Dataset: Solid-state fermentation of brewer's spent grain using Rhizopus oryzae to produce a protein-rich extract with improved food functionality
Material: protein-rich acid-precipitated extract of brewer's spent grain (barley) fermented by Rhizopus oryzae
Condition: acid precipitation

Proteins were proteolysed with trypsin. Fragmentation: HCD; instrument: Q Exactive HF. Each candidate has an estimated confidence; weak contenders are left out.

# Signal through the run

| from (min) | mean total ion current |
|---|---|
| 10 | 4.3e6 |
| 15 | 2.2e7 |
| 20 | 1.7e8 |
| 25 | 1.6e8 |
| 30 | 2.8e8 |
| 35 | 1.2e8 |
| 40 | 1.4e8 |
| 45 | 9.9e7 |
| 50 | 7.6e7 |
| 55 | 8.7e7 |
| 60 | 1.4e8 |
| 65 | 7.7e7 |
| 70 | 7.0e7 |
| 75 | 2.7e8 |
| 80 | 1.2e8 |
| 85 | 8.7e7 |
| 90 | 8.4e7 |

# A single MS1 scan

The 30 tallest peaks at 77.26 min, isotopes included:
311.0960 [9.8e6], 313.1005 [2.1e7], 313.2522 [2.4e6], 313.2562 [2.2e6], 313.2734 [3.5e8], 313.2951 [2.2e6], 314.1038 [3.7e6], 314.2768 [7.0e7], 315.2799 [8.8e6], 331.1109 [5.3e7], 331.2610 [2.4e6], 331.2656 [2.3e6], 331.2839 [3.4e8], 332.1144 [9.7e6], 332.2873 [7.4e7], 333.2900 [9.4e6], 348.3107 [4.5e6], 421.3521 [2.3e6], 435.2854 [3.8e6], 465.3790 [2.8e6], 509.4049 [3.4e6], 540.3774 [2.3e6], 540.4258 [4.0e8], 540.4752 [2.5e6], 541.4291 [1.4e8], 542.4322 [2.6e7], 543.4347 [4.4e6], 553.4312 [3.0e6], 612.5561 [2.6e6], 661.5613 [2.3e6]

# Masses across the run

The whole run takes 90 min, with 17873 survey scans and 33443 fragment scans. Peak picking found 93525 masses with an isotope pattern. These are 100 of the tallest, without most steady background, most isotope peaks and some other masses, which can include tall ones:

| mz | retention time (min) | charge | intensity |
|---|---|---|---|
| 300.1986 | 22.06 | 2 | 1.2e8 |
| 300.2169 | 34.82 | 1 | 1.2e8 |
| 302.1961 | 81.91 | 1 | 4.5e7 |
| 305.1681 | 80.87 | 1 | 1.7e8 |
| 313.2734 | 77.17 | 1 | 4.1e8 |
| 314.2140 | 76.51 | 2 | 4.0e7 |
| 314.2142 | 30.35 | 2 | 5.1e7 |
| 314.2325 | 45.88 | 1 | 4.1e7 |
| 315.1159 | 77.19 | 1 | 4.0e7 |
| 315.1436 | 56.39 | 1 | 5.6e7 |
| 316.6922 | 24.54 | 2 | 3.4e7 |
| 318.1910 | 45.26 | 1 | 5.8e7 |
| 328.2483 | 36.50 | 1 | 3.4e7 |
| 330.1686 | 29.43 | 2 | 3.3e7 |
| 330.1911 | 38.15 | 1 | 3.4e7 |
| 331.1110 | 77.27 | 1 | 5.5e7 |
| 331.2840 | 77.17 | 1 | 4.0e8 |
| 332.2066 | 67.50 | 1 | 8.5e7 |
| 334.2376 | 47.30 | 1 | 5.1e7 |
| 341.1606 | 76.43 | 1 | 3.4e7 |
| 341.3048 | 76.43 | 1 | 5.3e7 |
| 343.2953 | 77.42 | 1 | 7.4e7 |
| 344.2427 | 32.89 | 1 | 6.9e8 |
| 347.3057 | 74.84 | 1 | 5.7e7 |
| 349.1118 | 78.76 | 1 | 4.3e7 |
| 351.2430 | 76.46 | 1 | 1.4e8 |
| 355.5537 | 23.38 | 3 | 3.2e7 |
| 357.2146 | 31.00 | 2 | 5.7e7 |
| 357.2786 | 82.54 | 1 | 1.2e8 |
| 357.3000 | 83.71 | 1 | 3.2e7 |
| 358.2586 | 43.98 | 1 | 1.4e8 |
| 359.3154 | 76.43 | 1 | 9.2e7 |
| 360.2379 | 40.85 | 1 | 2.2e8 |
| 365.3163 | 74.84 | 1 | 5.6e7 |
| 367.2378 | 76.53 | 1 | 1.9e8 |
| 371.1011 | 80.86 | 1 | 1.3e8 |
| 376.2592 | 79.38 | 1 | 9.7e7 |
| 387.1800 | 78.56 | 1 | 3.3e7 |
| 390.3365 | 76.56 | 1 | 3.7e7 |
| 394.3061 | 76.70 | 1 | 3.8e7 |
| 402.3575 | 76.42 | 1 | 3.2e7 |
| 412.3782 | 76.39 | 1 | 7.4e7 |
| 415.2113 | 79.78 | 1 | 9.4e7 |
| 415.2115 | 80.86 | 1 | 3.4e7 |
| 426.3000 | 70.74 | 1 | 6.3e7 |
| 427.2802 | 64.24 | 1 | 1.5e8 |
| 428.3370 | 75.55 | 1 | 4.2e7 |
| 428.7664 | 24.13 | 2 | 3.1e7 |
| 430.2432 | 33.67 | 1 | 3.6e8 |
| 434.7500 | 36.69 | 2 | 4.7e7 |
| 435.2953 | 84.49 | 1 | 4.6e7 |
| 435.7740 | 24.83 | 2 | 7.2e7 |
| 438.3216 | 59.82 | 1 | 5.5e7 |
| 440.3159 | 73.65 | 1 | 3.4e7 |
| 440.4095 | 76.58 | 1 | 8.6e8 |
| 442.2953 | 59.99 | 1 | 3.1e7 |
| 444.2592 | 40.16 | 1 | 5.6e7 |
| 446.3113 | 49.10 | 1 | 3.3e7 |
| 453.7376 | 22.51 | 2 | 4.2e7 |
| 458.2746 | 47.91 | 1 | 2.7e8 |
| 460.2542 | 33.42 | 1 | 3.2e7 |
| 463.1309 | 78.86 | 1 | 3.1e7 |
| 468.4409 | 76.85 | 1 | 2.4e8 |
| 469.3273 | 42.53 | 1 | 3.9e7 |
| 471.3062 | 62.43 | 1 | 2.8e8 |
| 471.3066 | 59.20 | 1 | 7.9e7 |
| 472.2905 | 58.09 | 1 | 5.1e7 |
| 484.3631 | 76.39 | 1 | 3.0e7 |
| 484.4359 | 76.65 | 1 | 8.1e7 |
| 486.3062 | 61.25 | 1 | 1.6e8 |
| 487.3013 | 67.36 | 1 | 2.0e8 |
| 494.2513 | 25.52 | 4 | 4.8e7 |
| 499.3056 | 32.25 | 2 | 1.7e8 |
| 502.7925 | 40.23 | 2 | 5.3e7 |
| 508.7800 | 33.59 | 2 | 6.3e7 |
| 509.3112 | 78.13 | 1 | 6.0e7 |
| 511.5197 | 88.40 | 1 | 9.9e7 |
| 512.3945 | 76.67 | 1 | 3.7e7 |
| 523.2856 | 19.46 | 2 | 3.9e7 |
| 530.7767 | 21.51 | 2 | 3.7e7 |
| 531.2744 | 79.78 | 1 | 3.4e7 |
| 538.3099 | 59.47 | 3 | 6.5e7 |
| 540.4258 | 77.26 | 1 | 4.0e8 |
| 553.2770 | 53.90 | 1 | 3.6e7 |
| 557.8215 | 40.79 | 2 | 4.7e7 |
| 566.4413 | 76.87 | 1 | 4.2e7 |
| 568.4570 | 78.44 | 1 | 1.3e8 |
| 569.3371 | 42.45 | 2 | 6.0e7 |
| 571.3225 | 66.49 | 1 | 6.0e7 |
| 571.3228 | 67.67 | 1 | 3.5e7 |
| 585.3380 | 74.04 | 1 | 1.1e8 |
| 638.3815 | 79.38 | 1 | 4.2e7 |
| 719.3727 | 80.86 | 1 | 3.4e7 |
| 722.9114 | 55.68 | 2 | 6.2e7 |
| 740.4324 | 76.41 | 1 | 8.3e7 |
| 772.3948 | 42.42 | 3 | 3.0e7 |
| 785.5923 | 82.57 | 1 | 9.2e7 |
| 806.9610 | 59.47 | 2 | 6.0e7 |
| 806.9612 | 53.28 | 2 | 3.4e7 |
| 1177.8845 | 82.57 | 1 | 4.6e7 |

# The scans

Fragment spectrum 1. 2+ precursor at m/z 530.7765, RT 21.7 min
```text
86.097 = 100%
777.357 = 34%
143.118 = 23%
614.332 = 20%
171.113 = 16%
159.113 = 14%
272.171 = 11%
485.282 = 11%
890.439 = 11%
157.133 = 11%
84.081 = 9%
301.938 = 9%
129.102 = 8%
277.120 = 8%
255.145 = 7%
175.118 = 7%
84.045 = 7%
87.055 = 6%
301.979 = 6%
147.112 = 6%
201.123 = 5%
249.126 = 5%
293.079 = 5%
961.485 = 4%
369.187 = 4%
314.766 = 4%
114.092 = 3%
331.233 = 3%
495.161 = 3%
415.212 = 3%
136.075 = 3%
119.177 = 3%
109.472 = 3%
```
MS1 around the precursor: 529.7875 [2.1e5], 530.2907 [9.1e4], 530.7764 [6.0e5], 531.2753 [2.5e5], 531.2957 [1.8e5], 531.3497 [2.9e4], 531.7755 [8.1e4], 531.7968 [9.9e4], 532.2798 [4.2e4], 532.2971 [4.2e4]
Peptide: VAIM(+31.99)EVNPR (highly likely)
Protein: Cupin type-1 domain-containing protein (LOC123446973, A0A8I6X8S0, Hordeum vulgare)
Labelled peaks:
| m/z | ion |
|---|---|
| 86.097 | immonium L/I |
| 777.357 | y6 |
| 143.118 | a2 |
| 614.332 | y5 |
| 171.113 | b2 |
| 272.171 | y2 |
| 485.282 | y4 |
| 890.439 | y7 |
| 277.120 | int IM(+31.99) |
| 255.145 | y2-NH3 |
| 175.118 | y1 |
| 84.045 | immonium E-H2O |
| 87.055 | immonium N |
| 249.126 | int IM(+31.99)-CO |
| 293.079 | int M(+31.99)E |
| 961.485 | y8 |
| 369.187 | y3-NH3 |

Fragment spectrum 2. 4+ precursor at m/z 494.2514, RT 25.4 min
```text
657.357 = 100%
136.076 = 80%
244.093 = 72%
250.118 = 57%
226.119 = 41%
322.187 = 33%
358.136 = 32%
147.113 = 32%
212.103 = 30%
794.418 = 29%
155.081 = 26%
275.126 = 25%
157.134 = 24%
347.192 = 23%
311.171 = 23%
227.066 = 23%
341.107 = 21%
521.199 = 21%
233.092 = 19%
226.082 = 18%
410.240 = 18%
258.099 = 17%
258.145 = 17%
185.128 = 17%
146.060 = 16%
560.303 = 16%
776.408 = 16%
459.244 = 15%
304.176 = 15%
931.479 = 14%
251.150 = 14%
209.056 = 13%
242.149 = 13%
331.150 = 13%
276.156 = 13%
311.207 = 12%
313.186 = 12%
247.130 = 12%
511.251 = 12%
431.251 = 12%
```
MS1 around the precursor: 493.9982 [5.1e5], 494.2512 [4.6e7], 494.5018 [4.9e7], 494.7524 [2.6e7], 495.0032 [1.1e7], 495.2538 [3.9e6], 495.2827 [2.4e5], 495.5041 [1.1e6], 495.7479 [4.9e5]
Peptide: DQNYPGAIAIHHPNVAEK (almost certain)
Protein: Protease 1 (P15636, Achromobacter lyticus), a common contaminant
Labelled peaks:
| m/z | ion |
|---|---|
| 657.357 | y6 |
| 136.076 | immonium Y |
| 244.093 | b2 |
| 226.119 | int PGA |
| 322.187 | int AIH |
| 358.136 | b3 |
| 147.113 | y1 |
| 212.103 | int PN |
| 794.418 | y7 |
| 155.081 | int PG |
| 275.126 | int HH |
| 157.134 | int AI-CO |
| 347.192 | y3 |
| 311.171 | int PNV |
| 227.066 | b2-NH3 |
| 341.107 | b3-NH3 |
| 521.199 | b4 |
| 226.082 | b2-H2O |
| 410.240 | y11^3 |
| 258.145 | y2-H2O |
| 185.128 | int AI |
| 560.303 | y5 |
| 776.408 | y7-H2O |
| 459.244 | int AIHH |
| 931.479 | y8 |
| 251.150 | int IH |
| 242.149 | int GAI |
| 276.156 | y2 |
| 313.186 | int GAIA |
| 247.130 | int HH-CO |
| 511.251 | int PNVAE |

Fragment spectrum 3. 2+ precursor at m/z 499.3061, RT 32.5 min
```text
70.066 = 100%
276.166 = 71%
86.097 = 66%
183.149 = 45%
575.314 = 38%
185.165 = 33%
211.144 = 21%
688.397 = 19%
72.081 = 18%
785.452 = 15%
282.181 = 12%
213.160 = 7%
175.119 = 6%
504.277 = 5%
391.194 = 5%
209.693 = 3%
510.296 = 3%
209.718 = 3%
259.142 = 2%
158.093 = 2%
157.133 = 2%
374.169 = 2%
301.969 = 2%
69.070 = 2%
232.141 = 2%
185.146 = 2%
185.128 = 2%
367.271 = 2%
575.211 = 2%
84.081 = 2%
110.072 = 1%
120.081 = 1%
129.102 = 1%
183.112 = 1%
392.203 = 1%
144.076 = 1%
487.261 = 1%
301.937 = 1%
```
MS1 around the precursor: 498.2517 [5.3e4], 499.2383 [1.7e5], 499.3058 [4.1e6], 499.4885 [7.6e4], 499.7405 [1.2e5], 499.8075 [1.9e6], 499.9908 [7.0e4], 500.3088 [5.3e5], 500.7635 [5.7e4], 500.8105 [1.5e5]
Peptide: IVPLAIDTR (almost certain)
Protein: B hordein (Q2XQF1, Hordeum vulgare)
Labelled peaks:
| m/z | ion |
|---|---|
| 70.066 | immonium P |
| 276.166 | y2 |
| 86.097 | immonium L/I |
| 183.149 | int PL-CO |
| 575.314 | y5 |
| 185.165 | a2 |
| 211.144 | int PL |
| 688.397 | y6 |
| 72.081 | immonium V |
| 785.452 | y7 |
| 282.181 | int PLA |
| 213.160 | b2 |
| 175.119 | y1 |
| 504.277 | y4 |
| 391.194 | y3 |
| 259.142 | y2-NH3 |
| 158.093 | y1-NH3 |
| 157.133 | int LA-CO |
| 374.169 | y3-NH3 |
| 185.128 | int LA |

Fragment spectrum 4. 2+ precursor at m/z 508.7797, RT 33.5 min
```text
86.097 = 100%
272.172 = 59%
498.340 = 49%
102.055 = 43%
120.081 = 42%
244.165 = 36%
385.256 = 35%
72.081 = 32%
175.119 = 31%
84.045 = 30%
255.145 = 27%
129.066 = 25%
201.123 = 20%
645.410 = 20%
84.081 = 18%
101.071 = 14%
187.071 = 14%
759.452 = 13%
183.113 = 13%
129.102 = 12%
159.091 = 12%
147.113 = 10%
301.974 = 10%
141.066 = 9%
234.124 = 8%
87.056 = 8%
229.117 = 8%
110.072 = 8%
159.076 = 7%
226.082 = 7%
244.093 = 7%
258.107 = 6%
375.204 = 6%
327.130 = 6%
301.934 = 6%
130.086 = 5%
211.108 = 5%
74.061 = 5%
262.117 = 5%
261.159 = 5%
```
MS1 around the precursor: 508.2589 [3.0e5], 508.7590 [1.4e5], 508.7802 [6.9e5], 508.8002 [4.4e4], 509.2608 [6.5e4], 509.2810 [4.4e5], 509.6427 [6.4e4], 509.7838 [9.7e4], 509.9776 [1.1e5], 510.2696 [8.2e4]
Peptide: AGENFLIPR (almost certain)
Protein: Germin-like protein (LOC123451024, A0A8I7B6Q0, Hordeum vulgare)
Labelled peaks:
| m/z | ion |
|---|---|
| 86.097 | immonium L/I |
| 272.172 | y2 |
| 498.340 | y4 |
| 102.055 | immonium E |
| 120.081 | immonium F |
| 385.256 | y3 |
| 175.119 | y1 |
| 84.045 | immonium E-H2O |
| 255.145 | y2-NH3 |
| 129.066 | b2 |
| 645.410 | y5 |
| 101.071 | a2 |
| 187.071 | int GE |
| 759.452 | y6 |
| 234.124 | int NF-CO |
| 87.056 | immonium N |
| 159.076 | int GE-CO |
| 226.082 | int EN-H2O |
| 244.093 | int EN |
| 258.107 | b3 |
| 375.204 | int NFL |
| 262.117 | int NF |
| 261.159 | int FL |

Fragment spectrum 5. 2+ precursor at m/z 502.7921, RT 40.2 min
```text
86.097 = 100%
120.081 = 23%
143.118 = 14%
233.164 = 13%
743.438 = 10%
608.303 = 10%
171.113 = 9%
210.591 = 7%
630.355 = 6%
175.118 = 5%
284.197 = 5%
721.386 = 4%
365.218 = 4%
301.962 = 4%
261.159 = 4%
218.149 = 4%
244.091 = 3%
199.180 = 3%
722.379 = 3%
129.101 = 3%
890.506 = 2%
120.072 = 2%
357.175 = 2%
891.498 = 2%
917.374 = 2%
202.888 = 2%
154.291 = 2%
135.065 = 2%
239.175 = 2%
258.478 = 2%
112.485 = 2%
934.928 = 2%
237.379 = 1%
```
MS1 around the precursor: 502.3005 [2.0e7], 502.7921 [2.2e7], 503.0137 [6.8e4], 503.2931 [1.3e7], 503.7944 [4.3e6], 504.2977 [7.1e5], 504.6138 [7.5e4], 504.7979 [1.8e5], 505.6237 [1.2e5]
Peptide: GLLLGADFAK (almost certain)
Protein: Glucoamylase 1 (P07683, Rhizopus oryzae)
Labelled peaks:
| m/z | ion |
|---|---|
| 86.097 | immonium L/I |
| 120.081 | immonium F |
| 143.118 | a2 |
| 608.303 | y6 |
| 171.113 | b2 |
| 284.197 | b3 |
| 721.386 | y7 |
| 365.218 | y3 |
| 218.149 | y2 |
| 244.091 | int GAD |
| 129.101 | y1-H2O |
| 357.175 | int LGAD |

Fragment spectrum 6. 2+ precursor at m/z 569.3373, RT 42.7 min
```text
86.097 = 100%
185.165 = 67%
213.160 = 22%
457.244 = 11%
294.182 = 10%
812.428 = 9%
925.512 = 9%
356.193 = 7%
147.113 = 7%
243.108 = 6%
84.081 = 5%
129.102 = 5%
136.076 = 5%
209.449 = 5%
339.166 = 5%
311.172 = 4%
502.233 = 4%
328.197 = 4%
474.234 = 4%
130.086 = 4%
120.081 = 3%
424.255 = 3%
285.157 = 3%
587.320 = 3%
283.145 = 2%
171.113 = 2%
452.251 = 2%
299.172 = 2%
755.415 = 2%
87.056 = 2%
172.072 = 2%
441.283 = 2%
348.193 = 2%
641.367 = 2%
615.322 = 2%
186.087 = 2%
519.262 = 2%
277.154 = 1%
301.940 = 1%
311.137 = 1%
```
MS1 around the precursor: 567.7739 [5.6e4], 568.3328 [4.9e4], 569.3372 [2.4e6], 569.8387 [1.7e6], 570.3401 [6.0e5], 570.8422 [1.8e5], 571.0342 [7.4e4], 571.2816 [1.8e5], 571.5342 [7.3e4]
Peptide: LVLGNALYFK (almost certain)
Protein: a variant or close relative of Serpin-Z4 (PAZ1, P06293, Hordeum vulgare)
Labelled peaks:
| m/z | ion |
|---|---|
| 86.097 | immonium L/I |
| 185.165 | a2 |
| 213.160 | b2 |
| 457.244 | y3 |
| 294.182 | y2 |
| 812.428 | y7 |
| 925.512 | y8 |
| 356.193 | int LGNA |
| 147.113 | y1 |
| 243.108 | int GNA |
| 84.081 | immonium K-NH3 |
| 129.102 | y1-H2O |
| 136.076 | immonium Y |
| 130.086 | y1-NH3 |
| 120.081 | immonium F |
| 285.157 | int LGN |
| 283.145 | int YF-CO |
| 171.113 | int LG |
| 299.172 | int NAL |
| 755.415 | y6 |
| 87.056 | immonium N |
| 172.072 | int GN |
| 348.193 | int ALY |
| 641.367 | y5 |
| 186.087 | int NA |
| 277.154 | y2-NH3 |
| 311.137 | int YF |

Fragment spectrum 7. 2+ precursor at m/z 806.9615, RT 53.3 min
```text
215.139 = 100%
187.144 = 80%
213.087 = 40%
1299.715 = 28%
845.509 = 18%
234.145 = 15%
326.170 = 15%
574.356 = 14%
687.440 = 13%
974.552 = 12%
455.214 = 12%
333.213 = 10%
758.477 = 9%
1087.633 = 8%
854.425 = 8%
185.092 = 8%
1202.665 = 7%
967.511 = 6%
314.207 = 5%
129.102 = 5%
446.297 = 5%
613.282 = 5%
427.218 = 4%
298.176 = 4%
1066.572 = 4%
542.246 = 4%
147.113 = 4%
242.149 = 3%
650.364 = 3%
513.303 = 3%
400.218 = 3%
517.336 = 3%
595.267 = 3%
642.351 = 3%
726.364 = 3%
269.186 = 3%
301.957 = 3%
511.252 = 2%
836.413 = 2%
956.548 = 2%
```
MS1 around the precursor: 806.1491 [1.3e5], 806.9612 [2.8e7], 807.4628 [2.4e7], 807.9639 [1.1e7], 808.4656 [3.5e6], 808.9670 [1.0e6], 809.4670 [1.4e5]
Peptide: TLVPDIESALGAIVSK (almost certain)
Protein: Hydrophobic surface binding protein (G6F51_010688, A0A9P7C604, Rhizopus oryzae)
Labelled peaks:
| m/z | ion |
|---|---|
| 215.139 | b2 |
| 187.144 | a2 |
| 213.087 | int PD |
| 1299.715 | y13 |
| 845.509 | y9 |
| 234.145 | y2 |
| 326.170 | int PDI |
| 574.356 | y6 |
| 687.440 | y7 |
| 974.552 | y10 |
| 455.214 | int PDIE |
| 333.213 | y3 |
| 758.477 | y8 |
| 1087.633 | y11 |
| 185.092 | int PD-CO |
| 1202.665 | y12 |
| 314.207 | b3 |
| 129.102 | y1-H2O |
| 446.297 | y4 |
| 613.282 | int PDIESA |
| 542.246 | int PDIES |
| 147.113 | y1 |
| 242.149 | int ALG |
| 650.364 | y13^2 |
| 517.336 | y5 |
| 956.548 | y10-H2O |

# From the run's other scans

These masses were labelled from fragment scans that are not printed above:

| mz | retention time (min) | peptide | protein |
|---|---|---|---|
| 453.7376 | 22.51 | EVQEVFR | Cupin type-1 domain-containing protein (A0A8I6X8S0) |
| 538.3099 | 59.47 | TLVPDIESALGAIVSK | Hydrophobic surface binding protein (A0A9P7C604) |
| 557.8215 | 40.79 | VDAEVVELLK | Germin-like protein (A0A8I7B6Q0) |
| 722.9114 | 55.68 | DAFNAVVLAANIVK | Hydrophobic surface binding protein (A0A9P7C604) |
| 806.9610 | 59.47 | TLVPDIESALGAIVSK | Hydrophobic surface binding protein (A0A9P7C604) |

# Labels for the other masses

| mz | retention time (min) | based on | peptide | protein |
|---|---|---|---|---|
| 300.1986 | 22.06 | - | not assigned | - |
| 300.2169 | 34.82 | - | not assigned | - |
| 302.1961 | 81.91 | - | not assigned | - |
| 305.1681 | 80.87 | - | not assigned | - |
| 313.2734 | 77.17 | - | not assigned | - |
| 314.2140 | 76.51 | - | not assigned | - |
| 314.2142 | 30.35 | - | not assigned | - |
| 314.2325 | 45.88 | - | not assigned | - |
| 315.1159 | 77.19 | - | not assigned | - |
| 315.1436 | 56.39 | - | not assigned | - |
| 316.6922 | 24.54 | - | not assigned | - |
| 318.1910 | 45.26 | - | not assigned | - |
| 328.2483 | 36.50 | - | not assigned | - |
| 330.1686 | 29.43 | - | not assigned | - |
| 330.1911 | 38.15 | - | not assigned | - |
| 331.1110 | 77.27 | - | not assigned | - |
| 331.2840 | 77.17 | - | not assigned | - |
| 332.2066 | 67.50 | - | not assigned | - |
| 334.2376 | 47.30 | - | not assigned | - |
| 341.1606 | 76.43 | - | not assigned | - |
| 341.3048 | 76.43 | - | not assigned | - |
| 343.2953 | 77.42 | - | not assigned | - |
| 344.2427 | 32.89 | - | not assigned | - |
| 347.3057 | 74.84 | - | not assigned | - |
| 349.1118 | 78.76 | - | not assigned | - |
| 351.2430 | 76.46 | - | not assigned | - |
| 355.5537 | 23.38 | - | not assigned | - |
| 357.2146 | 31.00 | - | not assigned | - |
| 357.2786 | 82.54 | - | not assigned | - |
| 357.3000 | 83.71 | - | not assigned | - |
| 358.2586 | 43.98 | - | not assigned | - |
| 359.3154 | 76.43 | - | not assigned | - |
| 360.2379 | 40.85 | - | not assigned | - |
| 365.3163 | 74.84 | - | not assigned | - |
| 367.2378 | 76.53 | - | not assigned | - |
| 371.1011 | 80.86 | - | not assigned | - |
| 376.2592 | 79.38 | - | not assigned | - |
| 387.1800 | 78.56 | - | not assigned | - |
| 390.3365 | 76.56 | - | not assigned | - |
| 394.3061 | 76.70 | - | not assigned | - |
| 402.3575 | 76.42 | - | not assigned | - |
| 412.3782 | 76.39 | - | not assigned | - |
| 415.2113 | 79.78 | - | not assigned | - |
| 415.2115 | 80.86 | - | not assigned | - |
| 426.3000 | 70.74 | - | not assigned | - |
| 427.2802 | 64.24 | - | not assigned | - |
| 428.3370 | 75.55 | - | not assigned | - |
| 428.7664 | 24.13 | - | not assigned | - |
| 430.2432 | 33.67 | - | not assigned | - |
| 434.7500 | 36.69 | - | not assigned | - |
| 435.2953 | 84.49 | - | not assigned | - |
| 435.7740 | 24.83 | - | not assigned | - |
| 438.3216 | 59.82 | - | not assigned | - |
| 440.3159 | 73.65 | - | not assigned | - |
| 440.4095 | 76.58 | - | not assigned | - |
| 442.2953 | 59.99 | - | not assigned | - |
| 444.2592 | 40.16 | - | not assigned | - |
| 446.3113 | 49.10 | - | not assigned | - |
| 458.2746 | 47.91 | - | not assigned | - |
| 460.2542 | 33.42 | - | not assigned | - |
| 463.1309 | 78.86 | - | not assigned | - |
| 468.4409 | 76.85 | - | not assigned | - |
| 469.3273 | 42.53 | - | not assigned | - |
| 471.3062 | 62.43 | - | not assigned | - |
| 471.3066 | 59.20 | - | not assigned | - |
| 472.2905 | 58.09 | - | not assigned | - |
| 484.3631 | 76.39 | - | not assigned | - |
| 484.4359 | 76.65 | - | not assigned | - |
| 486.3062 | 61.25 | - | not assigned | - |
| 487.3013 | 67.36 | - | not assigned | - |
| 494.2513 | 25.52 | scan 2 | DQNYPGAIAIHHPNVAEK | Protease 1 (P15636) of Achromobacter lyticus, a contaminant |
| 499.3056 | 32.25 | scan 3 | IVPLAIDTR | B hordein (Q2XQF1) |
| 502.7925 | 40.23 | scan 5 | GLLLGADFAK | Glucoamylase 1 (P07683) |
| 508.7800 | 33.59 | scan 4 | AGENFLIPR | Germin-like protein (A0A8I7B6Q0) |
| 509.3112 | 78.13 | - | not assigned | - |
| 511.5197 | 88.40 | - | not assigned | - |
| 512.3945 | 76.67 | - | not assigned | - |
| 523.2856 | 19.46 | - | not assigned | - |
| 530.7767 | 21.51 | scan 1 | VAIM(+31.99)EVNPR | Cupin type-1 domain-containing protein (A0A8I6X8S0) |
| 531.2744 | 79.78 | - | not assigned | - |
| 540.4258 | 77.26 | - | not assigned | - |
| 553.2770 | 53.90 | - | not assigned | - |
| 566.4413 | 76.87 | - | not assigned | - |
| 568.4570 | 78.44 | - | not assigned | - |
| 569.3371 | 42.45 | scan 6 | LVLGNALYFK | a variant or close relative of PAZ1 |
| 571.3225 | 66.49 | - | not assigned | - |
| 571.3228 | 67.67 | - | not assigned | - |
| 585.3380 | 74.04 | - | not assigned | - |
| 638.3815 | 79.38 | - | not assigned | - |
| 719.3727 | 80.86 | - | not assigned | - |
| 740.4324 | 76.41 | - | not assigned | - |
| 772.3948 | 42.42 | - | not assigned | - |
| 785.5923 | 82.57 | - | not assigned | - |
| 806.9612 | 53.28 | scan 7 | TLVPDIESALGAIVSK | Hydrophobic surface binding protein (A0A9P7C604) |
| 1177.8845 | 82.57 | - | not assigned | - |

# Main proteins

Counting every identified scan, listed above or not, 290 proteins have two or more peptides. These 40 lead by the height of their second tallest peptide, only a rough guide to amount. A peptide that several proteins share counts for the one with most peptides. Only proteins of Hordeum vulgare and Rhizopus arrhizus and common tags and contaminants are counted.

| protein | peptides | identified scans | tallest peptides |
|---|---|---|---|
| Hydrophobic surface binding protein (G6F51_010688, A0A9P7C604, Rhizopus oryzae) | 8 | 27 | 1.2e8 6.5e7 6.2e7 |
| Serpin-Z4 (PAZ1, P06293, Hordeum vulgare) | 16 | 45 | 6.0e7 5.6e7 2.3e7 |
| Germin-like protein (LOC123451024, A0A8I7B6Q0, Hordeum vulgare) | 6 | 12 | 6.3e7 4.7e7 1.1e7 |
| Trypsin (P00761, Sus scrofa), a common contaminant | 4 | 15 | 2.8e8 4.6e7 2.7e7 |
| Cupin type-1 domain-containing protein (LOC123446973, A0A8I6X8S0, Hordeum vulgare) | 11 | 29 | 4.2e7 3.7e7 2.2e7 |
| Protease 1 (P15636, Achromobacter lyticus), a common contaminant | 8 | 18 | 4.8e7 2.5e7 9.0e6 |
| Uncharacterized protein (G6F51_008389, A0A9P7C8W2, Rhizopus oryzae) | 8 | 15 | 3.4e7 2.1e7 2.0e7 |
| Beta-amylase (BMY1, P16098, Hordeum vulgare) | 7 | 7 | 2.2e7 2.1e7 2.3e6 |
| Glucoamylase 1 (P07683, Rhizopus oryzae) | 13 | 26 | 5.3e7 1.9e7 1.3e7 |
| Elongation factor 1-alpha (A0A7D5PP02, Rhizopus oryzae) | 7 | 9 | 2.3e7 1.9e7 8.8e6 |
| Aldehyde dehydrogenase domain-containing protein (G6F51_004924, A0A9P7CCA1, Rhizopus oryzae) | 13 | 19 | 1.8e7 1.5e7 1.2e7 |
| B hordein (Q2XQF1, Hordeum vulgare) | 5 | 12 | 1.7e8 1.3e7 6.6e6 |
| Cupin type-1 domain-containing protein (LOC123452650, A0A8I7BA12, Hordeum vulgare) | 5 | 10 | 2.5e7 1.3e7 1.2e7 |
| RNA helicase (LOC123406061, A0A8I6Y2R8, Hordeum vulgare) | 11 | 11 | 1.6e7 8.2e6 1.8e6 |
| Malate synthase (LOC123427059, A0A8I6X558, Hordeum vulgare) | 11 | 12 | 8.1e6 6.3e6 3.5e6 |
| Glyceraldehyde-3-phosphate dehydrogenase 1, cytosolic (GAPC, P26517, Hordeum vulgare) | 7 | 9 | 6.6e6 6.2e6 1.4e6 |
| Ricin B lectin domain-containing protein (G6F51_003906, A0A9P7CDP2, Rhizopus oryzae) | 73 | 73 | 5.6e6 5.6e6 4.6e6 |
| ATP synthase subunit beta (LOC123449418, A0A8I6W7Y2, Hordeum vulgare) | 8 | 9 | 5.7e6 5.6e6 3.8e6 |
| ATP synthase subunit beta (G6F51_003277, A0A9P7CE34, Rhizopus oryzae) | 12 | 16 | 7.1e6 5.5e6 3.9e6 |
| Sucrose synthase 1 (SS1, P31922, Hordeum vulgare) | 9 | 13 | 9.0e6 5.5e6 4.7e6 |
| ADP/ATP translocase (G6F64_001204, A0A9P7BXH6, Rhizopus oryzae) | 6 | 7 | 5.4e6 5.0e6 4.0e6 |
| Keratin, type I cytoskeletal 10 (KRT10, P13645, Homo sapiens), a common contaminant | 10 | 10 | 5.0e6 4.9e6 4.4e6 |
| Serpin-Z7 (PAZ7, Q43492, Hordeum vulgare) | 4 | 5 | 6.6e6 4.7e6 1.1e6 |
| Cupin type-1 domain-containing protein (LOC123446918, A0A8I6Y3C5, Hordeum vulgare) | 5 | 6 | 4.6e6 4.5e6 1.9e6 |
| Phosphoglycerate kinase (LOC123406238, A0A8I6Y0T5, Hordeum vulgare) | 8 | 9 | 5.2e6 4.2e6 3.9e6 |
| thioredoxin-dependent peroxiredoxin (G6F51_002603, A0A9P6YJJ7, Rhizopus oryzae) | 5 | 5 | 6.8e6 4.2e6 3.4e6 |
| Pyruvate decarboxylase (G6F51_003894, A0A9P7CDF0, Rhizopus oryzae) | 10 | 11 | 4.6e6 3.9e6 1.5e6 |
| Enoyl reductase (ER) domain-containing protein (G6F64_004233, A0A9P6XCS4, Rhizopus oryzae) | 2 | 3 | 4.3e6 3.9e6 |
| Predicted protein (LOC123424293, F2CSK4, Hordeum vulgare) | 7 | 10 | 4.1e6 3.7e6 3.3e6 |
| Desiccation-related protein PCC13-62 (LOC123413588, M0XIN0, Hordeum vulgare) | 5 | 5 | 3.7e6 3.6e6 2.1e6 |
| ATP synthase subunit alpha (atp1, A0A191TDI3, Hordeum vulgare) | 7 | 9 | 4.1e6 3.5e6 3.2e6 |
| Aspartate aminotransferase (LOC123444459, A0A8I6Y1B6, Hordeum vulgare) | 4 | 4 | 7.0e6 3.5e6 1.0e6 |
| Uncharacterized protein (G6F51_007110, A0A9P7CAC7, Rhizopus oryzae) | 2 | 2 | 3.7e6 3.5e6 |
| lactoylglutathione lyase (LOC123407128, F2CQP8, Hordeum vulgare) | 6 | 6 | 1.1e7 3.3e6 8.6e5 |
| Acetyl-coenzyme A synthetase (G6F64_005532, A0A9P6XAL9, Rhizopus oryzae) | 11 | 11 | 3.8e6 3.2e6 2.4e6 |
| phosphoenolpyruvate carboxylase (F2DPX3, Hordeum vulgare) | 11 | 11 | 3.4e6 3.2e6 3.1e6 |
| Phosphoglycerate kinase (G6F51_010237, A0A9P6Y236, Rhizopus oryzae) | 5 | 6 | 4.8e6 3.2e6 1.3e6 |
| Protein disulfide-isomerase (PDI, P80284, Hordeum vulgare) | 9 | 13 | 3.7e6 3.1e6 1.7e6 |
| Superoxide dismutase (G6F51_008290, A0A9P7C8W1, Rhizopus oryzae) | 4 | 4 | 6.0e6 3.1e6 8.7e5 |
| Caleosin (LOC123430522, A0A8I6XFH1, Hordeum vulgare) | 4 | 5 | 3.5e6 3.0e6 2.0e6 |